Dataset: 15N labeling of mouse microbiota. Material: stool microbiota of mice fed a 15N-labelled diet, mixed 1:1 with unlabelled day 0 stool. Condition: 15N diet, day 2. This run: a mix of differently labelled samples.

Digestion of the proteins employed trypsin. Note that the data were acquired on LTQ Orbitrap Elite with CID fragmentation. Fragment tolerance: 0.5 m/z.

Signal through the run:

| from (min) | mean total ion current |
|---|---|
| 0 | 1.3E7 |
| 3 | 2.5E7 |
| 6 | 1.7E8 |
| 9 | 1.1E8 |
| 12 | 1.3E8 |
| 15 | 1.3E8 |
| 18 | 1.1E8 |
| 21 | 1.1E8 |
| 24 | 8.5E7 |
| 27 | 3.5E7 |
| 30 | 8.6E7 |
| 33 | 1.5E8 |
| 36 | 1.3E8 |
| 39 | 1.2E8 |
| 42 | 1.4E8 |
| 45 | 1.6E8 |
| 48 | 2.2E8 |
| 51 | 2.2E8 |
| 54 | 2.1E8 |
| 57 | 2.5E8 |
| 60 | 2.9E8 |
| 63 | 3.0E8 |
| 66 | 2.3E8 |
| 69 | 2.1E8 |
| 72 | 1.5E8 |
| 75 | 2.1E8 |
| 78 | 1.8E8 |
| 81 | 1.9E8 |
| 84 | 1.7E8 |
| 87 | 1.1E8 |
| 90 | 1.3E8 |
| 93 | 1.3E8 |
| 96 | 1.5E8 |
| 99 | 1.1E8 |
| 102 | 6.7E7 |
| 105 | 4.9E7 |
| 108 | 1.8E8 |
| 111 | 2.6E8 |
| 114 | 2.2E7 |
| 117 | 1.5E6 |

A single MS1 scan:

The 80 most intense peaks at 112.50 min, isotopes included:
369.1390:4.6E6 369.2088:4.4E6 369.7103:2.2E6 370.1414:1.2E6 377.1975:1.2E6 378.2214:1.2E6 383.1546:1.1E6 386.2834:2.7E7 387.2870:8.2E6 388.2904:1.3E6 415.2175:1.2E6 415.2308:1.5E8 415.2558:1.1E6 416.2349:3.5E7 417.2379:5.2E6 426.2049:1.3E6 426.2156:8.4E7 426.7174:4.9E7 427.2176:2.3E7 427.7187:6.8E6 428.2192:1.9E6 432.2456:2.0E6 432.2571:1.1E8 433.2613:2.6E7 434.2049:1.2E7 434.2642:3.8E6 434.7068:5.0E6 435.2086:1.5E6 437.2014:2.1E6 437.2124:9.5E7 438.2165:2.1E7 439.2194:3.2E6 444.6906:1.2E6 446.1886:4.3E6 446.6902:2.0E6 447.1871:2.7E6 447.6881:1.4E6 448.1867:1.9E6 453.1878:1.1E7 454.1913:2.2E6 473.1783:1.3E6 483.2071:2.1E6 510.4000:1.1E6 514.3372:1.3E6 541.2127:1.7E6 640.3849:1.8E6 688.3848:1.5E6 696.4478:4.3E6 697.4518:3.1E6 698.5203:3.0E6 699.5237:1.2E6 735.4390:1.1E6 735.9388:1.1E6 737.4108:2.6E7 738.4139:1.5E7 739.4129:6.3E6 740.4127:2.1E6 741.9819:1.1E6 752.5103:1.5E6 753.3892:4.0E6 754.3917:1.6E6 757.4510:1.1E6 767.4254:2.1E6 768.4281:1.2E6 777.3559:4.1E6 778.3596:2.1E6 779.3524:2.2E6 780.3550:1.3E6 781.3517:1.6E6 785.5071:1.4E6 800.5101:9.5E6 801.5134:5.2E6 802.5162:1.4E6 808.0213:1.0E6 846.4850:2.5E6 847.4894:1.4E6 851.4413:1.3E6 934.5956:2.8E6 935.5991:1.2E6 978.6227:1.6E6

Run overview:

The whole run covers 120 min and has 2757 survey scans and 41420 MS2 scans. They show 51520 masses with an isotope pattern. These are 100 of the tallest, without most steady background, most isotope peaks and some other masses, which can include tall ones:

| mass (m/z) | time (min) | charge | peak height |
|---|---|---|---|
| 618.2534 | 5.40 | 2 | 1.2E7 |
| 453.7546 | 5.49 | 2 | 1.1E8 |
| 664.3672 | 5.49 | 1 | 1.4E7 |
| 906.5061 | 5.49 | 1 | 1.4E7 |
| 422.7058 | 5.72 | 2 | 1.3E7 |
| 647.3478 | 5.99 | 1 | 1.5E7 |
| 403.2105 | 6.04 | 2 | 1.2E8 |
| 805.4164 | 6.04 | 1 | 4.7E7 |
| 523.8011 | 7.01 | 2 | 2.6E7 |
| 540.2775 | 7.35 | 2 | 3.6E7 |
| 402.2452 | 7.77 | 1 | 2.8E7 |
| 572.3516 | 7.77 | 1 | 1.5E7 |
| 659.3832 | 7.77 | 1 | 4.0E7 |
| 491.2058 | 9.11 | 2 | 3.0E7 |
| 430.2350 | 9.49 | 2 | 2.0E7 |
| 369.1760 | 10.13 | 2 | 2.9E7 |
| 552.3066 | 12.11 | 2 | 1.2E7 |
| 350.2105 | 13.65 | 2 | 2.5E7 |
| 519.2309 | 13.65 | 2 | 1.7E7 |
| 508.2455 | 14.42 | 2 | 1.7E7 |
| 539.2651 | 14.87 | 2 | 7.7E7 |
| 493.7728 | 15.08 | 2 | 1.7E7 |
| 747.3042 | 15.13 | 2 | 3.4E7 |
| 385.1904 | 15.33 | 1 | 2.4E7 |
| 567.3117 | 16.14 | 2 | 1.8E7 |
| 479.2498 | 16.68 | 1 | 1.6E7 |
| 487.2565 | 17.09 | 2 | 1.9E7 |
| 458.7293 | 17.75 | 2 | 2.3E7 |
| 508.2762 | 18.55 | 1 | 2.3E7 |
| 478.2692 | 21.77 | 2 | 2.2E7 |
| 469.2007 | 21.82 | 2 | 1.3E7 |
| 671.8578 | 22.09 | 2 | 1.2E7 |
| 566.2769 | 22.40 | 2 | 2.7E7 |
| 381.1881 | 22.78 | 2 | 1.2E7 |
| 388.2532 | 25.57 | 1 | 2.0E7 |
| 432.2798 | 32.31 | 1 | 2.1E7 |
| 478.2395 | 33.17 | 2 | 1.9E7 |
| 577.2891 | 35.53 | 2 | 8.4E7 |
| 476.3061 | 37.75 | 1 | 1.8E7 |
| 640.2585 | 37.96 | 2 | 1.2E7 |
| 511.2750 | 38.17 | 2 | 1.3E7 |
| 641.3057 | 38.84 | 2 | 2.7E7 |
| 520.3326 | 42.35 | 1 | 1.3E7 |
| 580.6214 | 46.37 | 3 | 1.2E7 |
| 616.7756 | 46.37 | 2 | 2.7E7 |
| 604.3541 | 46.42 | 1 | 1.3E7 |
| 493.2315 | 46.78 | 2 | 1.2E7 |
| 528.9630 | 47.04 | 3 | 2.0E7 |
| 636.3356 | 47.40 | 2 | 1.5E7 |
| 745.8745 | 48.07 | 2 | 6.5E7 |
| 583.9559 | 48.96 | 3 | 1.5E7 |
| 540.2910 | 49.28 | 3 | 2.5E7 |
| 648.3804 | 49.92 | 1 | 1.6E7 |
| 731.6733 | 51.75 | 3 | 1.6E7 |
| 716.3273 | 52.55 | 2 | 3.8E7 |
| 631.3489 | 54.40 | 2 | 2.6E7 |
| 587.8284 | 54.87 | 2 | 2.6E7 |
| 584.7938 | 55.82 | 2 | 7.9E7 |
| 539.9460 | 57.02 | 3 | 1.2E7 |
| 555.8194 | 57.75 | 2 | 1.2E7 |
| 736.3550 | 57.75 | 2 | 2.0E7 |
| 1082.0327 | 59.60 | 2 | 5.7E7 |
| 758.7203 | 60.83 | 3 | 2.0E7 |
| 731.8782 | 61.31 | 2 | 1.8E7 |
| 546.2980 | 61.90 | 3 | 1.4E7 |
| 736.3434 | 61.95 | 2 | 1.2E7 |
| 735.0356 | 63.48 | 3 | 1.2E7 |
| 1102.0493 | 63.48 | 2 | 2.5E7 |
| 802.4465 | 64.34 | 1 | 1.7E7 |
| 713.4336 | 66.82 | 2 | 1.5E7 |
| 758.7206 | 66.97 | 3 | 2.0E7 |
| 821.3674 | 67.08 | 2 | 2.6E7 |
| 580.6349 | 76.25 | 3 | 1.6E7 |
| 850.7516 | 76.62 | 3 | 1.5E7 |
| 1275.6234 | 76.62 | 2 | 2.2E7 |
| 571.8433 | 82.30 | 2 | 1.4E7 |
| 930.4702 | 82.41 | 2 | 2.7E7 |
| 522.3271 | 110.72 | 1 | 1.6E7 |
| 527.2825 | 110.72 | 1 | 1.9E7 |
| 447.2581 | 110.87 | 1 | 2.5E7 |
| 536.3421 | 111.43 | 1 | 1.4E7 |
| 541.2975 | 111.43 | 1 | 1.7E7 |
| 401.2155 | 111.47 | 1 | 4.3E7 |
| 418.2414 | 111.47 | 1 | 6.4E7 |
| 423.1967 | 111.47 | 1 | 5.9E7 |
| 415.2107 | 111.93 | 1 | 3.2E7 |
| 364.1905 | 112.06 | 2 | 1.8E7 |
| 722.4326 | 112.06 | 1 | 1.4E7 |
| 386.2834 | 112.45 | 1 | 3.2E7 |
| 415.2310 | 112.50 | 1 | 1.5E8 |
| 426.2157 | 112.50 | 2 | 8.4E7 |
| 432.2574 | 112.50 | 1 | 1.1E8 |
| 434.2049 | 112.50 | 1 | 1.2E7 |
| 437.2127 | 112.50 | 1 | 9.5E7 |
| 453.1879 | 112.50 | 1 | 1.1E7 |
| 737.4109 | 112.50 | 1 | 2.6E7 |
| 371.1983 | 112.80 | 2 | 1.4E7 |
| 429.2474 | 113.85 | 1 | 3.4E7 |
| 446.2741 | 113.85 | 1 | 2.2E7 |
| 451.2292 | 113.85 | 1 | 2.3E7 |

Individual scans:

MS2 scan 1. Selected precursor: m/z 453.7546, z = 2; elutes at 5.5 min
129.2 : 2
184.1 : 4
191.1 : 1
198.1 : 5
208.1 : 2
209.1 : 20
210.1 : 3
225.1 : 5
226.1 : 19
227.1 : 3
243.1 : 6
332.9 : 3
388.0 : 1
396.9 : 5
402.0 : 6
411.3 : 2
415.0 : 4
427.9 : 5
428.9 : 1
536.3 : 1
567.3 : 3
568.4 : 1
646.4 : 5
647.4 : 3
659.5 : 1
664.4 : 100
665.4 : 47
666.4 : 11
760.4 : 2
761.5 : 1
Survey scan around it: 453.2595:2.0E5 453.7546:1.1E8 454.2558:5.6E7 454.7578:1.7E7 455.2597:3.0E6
Labelled peaks:
y(3) 411.3
y(5) 567.3
y(6) 664.4
y(6)++ 332.9
y(7)++ 396.9
b(2) 243.1
b(6) 659.5
b(7) 760.4
y(1)-H2O 129.2
y(6)-H2O 646.4
b(2)-H2O 225.1
b(2)-NH3 226.1
y(5) M+1 568.4
y(6) M+1 665.4
b(7) M+1 761.5
Best candidate: NKPGVYTK - almost certain

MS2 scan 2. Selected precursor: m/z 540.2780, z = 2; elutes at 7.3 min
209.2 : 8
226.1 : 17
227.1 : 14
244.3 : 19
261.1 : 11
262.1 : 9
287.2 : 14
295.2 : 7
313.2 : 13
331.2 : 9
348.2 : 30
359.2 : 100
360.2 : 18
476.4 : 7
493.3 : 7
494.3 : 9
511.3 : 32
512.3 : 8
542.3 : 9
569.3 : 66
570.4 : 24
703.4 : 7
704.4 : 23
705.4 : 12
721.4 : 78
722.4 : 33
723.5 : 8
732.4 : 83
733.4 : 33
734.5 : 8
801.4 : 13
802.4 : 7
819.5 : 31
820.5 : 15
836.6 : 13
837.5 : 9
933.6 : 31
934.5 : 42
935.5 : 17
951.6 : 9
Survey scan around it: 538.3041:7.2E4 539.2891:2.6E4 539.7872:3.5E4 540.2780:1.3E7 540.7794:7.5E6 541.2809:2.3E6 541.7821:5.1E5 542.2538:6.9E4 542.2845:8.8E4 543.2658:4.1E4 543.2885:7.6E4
Labelled peaks:
y(2) 261.1
y(3) 348.2
y(4) 511.3
y(6) 721.4
y(7) 836.6
b(2) 244.3
b(3) 359.2
b(5) 569.3
b(6) 732.4
b(7) 819.5
b(8) 933.6
y(4)-H2O 493.3
y(4)-NH3 494.3
y(6)-H2O 703.4
b(2)-H2O 226.1
b(7)-H2O 801.4
a(3) or y(3)-NH3 331.2
y(6)-NH3 or a(6) 704.4
b(3) M+1 360.2
y(4) M+1 512.3
b(5) M+1 570.4
y(6) M+1 722.4
b(6) M+1 733.4
b(7) M+1 820.5
y(7) M+1 837.5
Best candidate: SRDPIYSNK - almost certain

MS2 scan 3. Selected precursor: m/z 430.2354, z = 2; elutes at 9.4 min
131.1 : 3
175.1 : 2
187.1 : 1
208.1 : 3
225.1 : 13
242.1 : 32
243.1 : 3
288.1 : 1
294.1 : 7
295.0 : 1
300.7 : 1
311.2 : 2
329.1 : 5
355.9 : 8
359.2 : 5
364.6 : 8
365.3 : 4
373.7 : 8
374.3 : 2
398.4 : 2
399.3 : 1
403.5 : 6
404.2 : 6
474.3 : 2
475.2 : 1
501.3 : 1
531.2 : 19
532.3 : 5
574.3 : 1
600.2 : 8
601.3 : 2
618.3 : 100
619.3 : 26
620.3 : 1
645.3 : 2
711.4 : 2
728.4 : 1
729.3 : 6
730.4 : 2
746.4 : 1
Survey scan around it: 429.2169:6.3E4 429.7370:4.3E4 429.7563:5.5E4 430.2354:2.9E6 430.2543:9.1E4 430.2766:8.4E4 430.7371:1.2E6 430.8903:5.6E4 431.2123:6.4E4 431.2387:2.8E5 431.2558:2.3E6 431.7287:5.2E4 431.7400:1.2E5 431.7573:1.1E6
Labelled peaks:
y(1) 175.1
y(2) 288.1
y(3) 359.2
y(5) 531.2
y(6) 618.3
y(7)++ 373.7
b(2) 242.1
b(3) 329.1
y(6)-H2O 600.2
y(7)-NH3 729.3
b(2)-NH3 225.1
y(5) M+1 532.3
y(6) M+1 619.3
y(7)-NH3 M+1 730.4
Best candidate: LQSGDALR - almost certain

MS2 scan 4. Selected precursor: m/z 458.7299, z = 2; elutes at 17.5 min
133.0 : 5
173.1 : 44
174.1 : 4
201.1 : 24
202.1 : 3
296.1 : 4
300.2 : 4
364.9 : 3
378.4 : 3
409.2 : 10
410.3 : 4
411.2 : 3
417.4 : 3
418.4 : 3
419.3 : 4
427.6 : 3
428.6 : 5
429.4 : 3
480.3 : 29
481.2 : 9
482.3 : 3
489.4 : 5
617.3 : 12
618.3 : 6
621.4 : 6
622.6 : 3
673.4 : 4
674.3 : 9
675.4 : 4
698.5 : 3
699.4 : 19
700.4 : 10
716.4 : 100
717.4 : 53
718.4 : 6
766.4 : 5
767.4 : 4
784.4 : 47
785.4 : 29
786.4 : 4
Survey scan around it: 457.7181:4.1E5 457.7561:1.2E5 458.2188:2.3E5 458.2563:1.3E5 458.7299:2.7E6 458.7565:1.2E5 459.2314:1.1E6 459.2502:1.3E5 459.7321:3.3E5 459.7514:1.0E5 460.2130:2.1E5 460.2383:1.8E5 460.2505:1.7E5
Labelled peaks:
y(1) 133.0
y(2) 296.1
y(4) 480.3
y(5) 617.3
y(6) 716.4
b(2) 201.1
b(3) 300.2
b(6) 621.4
b(7) 784.4
y(6)-NH3 699.4
b(4)-H2O 419.3
b(7)-H2O 766.4
a(2) 173.1
a(4) 409.2
y(4) M+1 481.2
y(5) M+1 618.3
y(6)-NH3 M+1 700.4
y(6) M+1 717.4
b(7) M+1 785.4
Best candidate: SIVHPSYN - almost certain

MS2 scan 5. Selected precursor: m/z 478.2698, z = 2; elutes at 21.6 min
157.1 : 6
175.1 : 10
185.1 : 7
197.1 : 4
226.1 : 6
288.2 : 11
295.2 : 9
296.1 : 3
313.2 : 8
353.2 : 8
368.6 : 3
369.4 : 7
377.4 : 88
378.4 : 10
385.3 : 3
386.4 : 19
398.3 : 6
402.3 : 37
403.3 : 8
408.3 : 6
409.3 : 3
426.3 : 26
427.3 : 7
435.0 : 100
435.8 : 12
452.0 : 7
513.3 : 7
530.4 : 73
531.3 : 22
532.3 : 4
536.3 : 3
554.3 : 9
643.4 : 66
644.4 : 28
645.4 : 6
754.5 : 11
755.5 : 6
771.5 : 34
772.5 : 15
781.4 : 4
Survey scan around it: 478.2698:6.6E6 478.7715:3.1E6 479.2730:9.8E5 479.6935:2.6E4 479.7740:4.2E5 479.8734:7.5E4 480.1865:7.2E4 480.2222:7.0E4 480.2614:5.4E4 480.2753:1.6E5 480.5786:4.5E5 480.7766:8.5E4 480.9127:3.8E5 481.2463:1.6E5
Labelled peaks:
y(1) 175.1
y(2) 288.2
y(3) 402.3
y(4) 530.4
y(5) 643.4
y(6) 771.5
y(6)++ 386.4
y(7)++ 435.0
b(2) 185.1
b(3) 313.2
b(4) 426.3
b(5) 554.3
b(7) 781.4
y(3)-NH3 385.3
y(4)-NH3 513.3
y(6)-NH3 754.5
b(3)-H2O 295.2
b(4)-H2O 408.3
b(5)-H2O 536.3
a(4) 398.3
y(3) M+1 403.3
b(4) M+1 427.3
y(4) M+1 531.3
y(5) M+1 644.4
y(6)-NH3 M+1 755.5
y(6) M+1 772.5
Best candidate: SPQLQNLR - almost certain

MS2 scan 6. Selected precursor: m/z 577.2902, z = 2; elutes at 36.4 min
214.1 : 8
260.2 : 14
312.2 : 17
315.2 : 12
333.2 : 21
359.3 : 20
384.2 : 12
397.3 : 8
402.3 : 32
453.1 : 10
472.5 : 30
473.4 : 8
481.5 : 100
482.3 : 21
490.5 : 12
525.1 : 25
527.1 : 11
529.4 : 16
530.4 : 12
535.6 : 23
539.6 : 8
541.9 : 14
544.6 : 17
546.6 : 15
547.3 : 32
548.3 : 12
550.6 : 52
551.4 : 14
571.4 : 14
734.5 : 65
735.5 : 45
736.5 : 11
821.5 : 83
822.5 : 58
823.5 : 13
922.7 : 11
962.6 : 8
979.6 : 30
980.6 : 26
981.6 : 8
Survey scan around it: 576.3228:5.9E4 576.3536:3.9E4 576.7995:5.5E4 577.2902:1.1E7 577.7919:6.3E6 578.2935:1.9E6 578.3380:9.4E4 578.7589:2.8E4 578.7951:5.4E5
Labelled peaks:
y(2) 260.2
y(3) 359.3
y(5) 571.4
y(6) 734.5
y(7) 821.5
y(8) 922.7
y(9) 979.6
y(9)++ 490.5
b(4) 333.2
y(9)-NH3 962.6
b(3)-H2O 214.1
b(4)-H2O 315.2
b(5)-H2O or y(7)-H2O++ 402.3
Best candidate: SSGTSYPDVLK - almost certain

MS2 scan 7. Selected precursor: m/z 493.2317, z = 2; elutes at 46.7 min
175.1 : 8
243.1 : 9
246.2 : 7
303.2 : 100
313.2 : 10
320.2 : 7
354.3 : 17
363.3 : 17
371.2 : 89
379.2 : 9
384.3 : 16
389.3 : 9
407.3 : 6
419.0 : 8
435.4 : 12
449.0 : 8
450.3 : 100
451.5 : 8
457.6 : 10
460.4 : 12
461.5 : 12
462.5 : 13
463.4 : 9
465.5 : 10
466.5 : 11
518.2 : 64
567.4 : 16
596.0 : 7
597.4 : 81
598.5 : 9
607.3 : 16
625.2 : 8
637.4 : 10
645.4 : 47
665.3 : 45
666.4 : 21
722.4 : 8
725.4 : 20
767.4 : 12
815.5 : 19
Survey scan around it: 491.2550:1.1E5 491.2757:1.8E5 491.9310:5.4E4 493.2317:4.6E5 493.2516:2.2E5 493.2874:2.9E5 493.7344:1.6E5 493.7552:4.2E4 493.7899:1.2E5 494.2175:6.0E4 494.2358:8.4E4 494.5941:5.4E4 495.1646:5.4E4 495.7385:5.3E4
Labelled peaks:
y(1) 175.1
y(2) 246.2
y(3) 303.2
y(4) 450.3
y(5) 597.4
y(6) 725.4
y(6)++ 363.3
b(3) 389.3
b(2)-H2O 243.1
b(3)-H2O 371.2
b(4)-H2O 518.2
b(5)-H2O 665.3
b(6)-H2O 722.4
y(4) M+1 451.5
y(5) M+1 598.5
b(5)-H2O M+1 666.4
Best candidate: EMQFFGAR - almost certain

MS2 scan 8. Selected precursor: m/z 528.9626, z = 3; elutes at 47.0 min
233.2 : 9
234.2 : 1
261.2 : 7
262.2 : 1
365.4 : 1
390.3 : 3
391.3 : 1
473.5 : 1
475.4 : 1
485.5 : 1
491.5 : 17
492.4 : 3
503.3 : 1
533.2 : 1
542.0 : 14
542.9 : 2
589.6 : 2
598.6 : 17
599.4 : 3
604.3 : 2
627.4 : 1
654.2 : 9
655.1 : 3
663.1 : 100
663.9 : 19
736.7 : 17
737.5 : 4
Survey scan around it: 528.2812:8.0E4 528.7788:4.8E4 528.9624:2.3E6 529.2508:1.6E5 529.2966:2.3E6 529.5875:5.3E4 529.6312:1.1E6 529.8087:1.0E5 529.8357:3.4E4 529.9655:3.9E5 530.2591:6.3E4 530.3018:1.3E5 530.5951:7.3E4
Labelled peaks:
y(8)++ 491.5
y(9)++ 542.0
y(10)++ 598.6
y(11)++ 663.1
y(12)++ 736.7
b(2) 261.2
b(3) 390.3
y(11)-H2O++ 654.2
a(2) 233.2
b(3) M+1 391.3
Best candidate: LFEITPEKNPQLR - almost certain

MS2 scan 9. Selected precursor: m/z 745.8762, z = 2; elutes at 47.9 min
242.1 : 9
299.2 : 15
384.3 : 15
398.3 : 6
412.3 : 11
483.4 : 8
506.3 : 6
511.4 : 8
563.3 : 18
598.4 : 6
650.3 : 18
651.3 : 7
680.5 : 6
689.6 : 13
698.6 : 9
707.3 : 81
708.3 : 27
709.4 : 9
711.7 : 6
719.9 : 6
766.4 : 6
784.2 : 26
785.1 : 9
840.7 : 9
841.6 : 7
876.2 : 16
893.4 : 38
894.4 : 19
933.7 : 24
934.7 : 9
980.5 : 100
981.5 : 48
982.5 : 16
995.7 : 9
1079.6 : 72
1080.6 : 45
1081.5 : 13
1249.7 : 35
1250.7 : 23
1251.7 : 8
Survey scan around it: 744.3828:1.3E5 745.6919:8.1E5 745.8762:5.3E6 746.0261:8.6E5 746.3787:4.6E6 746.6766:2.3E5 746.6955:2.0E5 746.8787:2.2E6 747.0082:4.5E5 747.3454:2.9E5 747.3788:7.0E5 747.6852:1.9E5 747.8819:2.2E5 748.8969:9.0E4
Labelled peaks:
y(4) 506.3
y(5) 563.3
y(6) 650.3
y(7) 707.3
y(8) 893.4
y(9) 980.5
y(10) 1079.6
y(12) 1249.7
y(13)++ 689.6
b(2) 242.1
b(3) 299.2
b(4) 412.3
b(5) 511.4
b(6) 598.4
y(13)-H2O++ 680.5
b(7)-H2O 766.4
a(4) 384.3
a(5) 483.4
y(6) M+1 651.3
y(7) M+1 708.3
y(8) M+1 894.4
y(9) M+1 981.5
y(10) M+1 1080.6
y(12) M+1 1250.7
Best candidate: LQGIVSWGSGC(cam)AQK - almost certain

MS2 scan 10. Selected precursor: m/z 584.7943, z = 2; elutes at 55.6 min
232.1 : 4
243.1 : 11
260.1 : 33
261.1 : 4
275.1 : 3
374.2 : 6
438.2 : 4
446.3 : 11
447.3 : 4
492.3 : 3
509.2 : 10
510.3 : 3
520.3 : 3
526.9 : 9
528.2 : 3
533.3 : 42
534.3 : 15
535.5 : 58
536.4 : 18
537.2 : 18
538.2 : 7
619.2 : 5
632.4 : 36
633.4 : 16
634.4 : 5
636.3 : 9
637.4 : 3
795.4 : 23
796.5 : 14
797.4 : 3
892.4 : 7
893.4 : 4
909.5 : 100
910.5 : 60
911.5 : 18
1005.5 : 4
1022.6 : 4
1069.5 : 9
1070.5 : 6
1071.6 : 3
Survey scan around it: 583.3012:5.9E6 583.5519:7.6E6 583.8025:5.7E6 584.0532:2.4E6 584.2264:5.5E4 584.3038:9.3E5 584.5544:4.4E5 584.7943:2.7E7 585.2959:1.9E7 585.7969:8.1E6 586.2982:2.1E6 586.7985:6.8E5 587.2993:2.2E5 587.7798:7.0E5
Labelled peaks:
y(3) 446.3
y(4) 533.3
y(5) 632.4
y(6) 795.4
y(7) 909.5
y(8) 1069.5
y(8)++ 535.5
b(2) 260.1
b(3) 374.2
b(4) 537.2
b(5) 636.3
b(8) 1022.6
b(4)-NH3 520.3
b(5)-NH3 619.2
b(8)-NH3 1005.5
a(2) 232.1
a(4) 509.2
b(2)-NH3 or y(2)-NH3 243.1
y(3) M+1 447.3
y(4) M+1 534.3
b(4) M+1 538.2
y(5) M+1 633.4
b(5) M+1 637.4
y(6) M+1 796.5
y(7) M+1 910.5
y(8) M+1 1070.5
Best candidate: VC(cam)NYVSWIK - almost certain

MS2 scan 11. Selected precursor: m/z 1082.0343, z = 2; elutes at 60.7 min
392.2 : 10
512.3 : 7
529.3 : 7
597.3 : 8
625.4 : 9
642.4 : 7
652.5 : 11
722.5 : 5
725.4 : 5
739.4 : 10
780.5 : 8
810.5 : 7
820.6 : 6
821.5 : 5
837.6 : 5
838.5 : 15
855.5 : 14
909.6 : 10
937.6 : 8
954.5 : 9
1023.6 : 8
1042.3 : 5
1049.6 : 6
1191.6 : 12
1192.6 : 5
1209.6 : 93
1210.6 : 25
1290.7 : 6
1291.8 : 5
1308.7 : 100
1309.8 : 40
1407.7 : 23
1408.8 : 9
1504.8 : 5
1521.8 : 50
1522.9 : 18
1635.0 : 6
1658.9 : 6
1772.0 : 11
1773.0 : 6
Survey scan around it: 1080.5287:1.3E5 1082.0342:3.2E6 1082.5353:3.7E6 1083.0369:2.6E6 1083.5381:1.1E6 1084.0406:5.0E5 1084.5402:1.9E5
Labelled peaks:
y(4) 392.2
y(6) 652.5
y(7) 780.5
y(8) 909.6
y(9) 1023.6
y(11) 1209.6
y(12) 1308.7
y(13) 1407.7
y(14) 1521.8
y(15) 1635.0
b(5) 529.3
b(6) 642.4
b(8) 855.5
b(9) 954.5
b(15) 1658.9
b(16) 1772.0
y(11)-H2O 1191.6
y(12)-H2O 1290.7
y(14)-NH3 1504.8
b(5)-NH3 512.3
b(6)-NH3 625.4
b(7)-NH3 739.4
b(8)-H2O 837.6
b(8)-NH3 838.5
b(9)-NH3 937.6
y(11) M+1 1210.6
y(12) M+1 1309.8
y(13) M+1 1408.8
y(14) M+1 1522.9
b(16) M+1 1773.0
Best candidate: LGEDNINVVEGNEQFISASK - almost certain

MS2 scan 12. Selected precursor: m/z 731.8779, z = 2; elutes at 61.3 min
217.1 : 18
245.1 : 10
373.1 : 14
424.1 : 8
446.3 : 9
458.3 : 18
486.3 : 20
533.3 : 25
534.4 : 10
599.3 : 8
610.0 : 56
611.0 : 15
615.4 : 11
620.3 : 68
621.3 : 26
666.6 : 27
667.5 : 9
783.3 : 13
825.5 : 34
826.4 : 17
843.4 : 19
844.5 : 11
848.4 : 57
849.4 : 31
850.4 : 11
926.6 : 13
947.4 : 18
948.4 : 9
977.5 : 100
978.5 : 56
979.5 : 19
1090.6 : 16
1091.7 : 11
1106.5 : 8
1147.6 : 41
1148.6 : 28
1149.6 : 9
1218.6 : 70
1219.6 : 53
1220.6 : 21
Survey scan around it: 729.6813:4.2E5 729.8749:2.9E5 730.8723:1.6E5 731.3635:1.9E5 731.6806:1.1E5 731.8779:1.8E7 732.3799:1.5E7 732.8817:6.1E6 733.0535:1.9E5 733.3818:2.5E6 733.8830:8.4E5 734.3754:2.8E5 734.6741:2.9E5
Labelled peaks:
y(4) 446.3
y(5) 533.3
y(6) 620.3
y(8) 848.4
y(9) 977.5
y(10) 1090.6
y(11) 1147.6
y(12) 1218.6
y(12)++ 610.0
y(13)++ 666.6
b(2) 245.1
b(4) 373.1
b(5) 486.3
b(6) 615.4
b(8) 843.4
b(8)-H2O 825.5
a(2) 217.1
a(5) 458.3
y(5) M+1 534.4
y(6) M+1 621.3
b(8)-H2O M+1 826.4
b(8) M+1 844.5
y(8) M+1 849.4
y(9) M+1 978.5
y(10) M+1 1091.7
y(11) M+1 1148.6
y(12) M+1 1219.6
Best candidate: MIAGLEDISSGELK - almost certain

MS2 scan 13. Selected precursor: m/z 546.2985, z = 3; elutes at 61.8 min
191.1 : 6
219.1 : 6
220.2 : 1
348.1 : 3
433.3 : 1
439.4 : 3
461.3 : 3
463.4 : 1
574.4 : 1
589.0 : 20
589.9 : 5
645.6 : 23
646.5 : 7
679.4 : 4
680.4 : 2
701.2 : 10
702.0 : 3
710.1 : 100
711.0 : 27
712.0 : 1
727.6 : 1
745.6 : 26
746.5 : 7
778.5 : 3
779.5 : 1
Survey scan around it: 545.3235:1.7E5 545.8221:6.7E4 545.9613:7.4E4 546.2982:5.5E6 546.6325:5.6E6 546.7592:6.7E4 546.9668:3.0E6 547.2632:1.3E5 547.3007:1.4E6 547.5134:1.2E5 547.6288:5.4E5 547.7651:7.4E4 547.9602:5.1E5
Labelled peaks:
y(6) 679.4
y(7) 778.5
y(8)++ 439.4
y(11)++ 589.0
y(12)++ 645.6
y(13)++ 710.1
y(14)++ 745.6
b(2) 219.1
b(3) 348.1
b(4) 461.3
b(5) 574.4
y(13)-H2O++ 701.2
a(2) 191.1
y(6) M+1 680.4
y(7) M+1 779.5
Best candidate: FAELLGEVVTDSTKK - almost certain

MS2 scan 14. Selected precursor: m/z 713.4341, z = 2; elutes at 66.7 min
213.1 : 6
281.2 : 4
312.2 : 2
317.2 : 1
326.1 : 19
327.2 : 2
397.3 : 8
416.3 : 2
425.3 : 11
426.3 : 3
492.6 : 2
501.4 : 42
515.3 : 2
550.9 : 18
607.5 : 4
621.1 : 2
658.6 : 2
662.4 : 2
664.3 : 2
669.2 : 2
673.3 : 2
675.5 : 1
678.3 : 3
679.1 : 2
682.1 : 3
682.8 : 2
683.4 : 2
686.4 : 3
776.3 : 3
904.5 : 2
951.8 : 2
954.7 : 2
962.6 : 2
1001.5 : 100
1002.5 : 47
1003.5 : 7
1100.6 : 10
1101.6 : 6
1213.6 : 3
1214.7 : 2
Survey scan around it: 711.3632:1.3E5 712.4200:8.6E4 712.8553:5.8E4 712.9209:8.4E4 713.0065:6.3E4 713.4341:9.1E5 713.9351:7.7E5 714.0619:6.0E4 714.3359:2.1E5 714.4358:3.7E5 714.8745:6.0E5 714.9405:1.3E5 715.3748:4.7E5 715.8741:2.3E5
Labelled peaks:
y(3) 317.2
y(4) 416.3
y(5) 515.3
y(7) 776.3
y(8) 904.5
y(9) 1001.5
y(9)++ 501.4
y(10) 1100.6
y(10)++ 550.9
y(11) 1213.6
y(11)++ 607.5
b(2) 213.1
b(3) 326.1
b(4) 425.3
a(4) 397.3
b(4) M+1 426.3
y(9) M+1 1002.5
y(10) M+1 1101.6
y(11) M+1 1214.7
Best candidate: VLIVPQNFVVAAR - almost certain

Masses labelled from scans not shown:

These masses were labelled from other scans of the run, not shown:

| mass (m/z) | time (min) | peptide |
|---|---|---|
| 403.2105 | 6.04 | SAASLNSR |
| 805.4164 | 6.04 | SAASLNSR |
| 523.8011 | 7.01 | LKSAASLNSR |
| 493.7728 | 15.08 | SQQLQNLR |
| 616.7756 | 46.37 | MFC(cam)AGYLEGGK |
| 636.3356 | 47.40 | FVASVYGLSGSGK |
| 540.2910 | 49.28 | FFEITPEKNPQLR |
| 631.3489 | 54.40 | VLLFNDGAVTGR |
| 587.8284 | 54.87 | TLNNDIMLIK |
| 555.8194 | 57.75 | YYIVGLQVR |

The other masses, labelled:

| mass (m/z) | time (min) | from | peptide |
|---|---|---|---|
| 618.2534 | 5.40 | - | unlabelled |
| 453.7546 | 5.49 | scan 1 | NKPGVYTK |
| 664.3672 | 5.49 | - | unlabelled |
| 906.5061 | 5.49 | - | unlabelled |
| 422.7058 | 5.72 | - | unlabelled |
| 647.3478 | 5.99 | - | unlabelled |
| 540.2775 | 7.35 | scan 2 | SRDPIYSNK |
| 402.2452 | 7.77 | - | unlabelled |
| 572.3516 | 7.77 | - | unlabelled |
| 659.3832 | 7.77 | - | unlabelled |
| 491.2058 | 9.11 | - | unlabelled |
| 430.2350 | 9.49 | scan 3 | LQSGDALR |
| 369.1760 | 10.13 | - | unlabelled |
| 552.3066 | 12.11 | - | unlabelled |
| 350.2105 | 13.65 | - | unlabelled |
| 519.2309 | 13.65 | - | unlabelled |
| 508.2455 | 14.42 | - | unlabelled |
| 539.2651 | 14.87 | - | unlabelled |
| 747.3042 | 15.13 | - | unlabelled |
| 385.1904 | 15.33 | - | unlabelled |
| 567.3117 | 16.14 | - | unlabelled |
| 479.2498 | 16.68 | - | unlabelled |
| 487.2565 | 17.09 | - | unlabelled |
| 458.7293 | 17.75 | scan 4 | SIVHPSYN |
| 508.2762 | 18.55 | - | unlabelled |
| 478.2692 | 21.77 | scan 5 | SPQLQNLR |
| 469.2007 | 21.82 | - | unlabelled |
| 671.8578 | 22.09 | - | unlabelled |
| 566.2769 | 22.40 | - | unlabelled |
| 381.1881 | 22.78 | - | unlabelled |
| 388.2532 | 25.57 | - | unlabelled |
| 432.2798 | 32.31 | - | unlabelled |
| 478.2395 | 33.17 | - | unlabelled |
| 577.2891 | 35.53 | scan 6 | SSGTSYPDVLK |
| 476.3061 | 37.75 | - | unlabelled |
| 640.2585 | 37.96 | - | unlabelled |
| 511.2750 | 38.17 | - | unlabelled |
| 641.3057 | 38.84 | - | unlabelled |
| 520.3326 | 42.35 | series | likely an ethoxylated polymer, one of a series 44.026 Da apart in neutral mass |
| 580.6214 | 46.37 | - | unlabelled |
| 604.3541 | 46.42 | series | likely an ethoxylated polymer, one of a series 44.026 Da apart in neutral mass |
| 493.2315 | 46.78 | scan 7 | EMQFFGAR |
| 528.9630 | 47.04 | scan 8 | LFEITPEKNPQLR |
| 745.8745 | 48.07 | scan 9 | LQGIVSWGSGC(cam)AQK |
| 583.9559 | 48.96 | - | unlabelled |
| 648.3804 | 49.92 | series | likely an ethoxylated polymer, one of a series 44.026 Da apart in neutral mass |
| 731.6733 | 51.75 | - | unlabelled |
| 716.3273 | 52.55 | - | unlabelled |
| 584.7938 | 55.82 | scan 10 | VC(cam)NYVSWIK |
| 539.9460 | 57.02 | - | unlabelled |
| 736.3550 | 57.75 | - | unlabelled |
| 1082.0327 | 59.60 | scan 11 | LGEDNINVVEGNEQFISASK |
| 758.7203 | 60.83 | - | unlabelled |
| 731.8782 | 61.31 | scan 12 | MIAGLEDISSGELK |
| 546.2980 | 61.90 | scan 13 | FAELLGEVVTDSTKK |
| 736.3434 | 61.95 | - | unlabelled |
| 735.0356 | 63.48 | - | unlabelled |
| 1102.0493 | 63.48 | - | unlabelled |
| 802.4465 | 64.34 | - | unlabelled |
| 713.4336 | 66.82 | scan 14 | VLIVPQNFVVAAR |
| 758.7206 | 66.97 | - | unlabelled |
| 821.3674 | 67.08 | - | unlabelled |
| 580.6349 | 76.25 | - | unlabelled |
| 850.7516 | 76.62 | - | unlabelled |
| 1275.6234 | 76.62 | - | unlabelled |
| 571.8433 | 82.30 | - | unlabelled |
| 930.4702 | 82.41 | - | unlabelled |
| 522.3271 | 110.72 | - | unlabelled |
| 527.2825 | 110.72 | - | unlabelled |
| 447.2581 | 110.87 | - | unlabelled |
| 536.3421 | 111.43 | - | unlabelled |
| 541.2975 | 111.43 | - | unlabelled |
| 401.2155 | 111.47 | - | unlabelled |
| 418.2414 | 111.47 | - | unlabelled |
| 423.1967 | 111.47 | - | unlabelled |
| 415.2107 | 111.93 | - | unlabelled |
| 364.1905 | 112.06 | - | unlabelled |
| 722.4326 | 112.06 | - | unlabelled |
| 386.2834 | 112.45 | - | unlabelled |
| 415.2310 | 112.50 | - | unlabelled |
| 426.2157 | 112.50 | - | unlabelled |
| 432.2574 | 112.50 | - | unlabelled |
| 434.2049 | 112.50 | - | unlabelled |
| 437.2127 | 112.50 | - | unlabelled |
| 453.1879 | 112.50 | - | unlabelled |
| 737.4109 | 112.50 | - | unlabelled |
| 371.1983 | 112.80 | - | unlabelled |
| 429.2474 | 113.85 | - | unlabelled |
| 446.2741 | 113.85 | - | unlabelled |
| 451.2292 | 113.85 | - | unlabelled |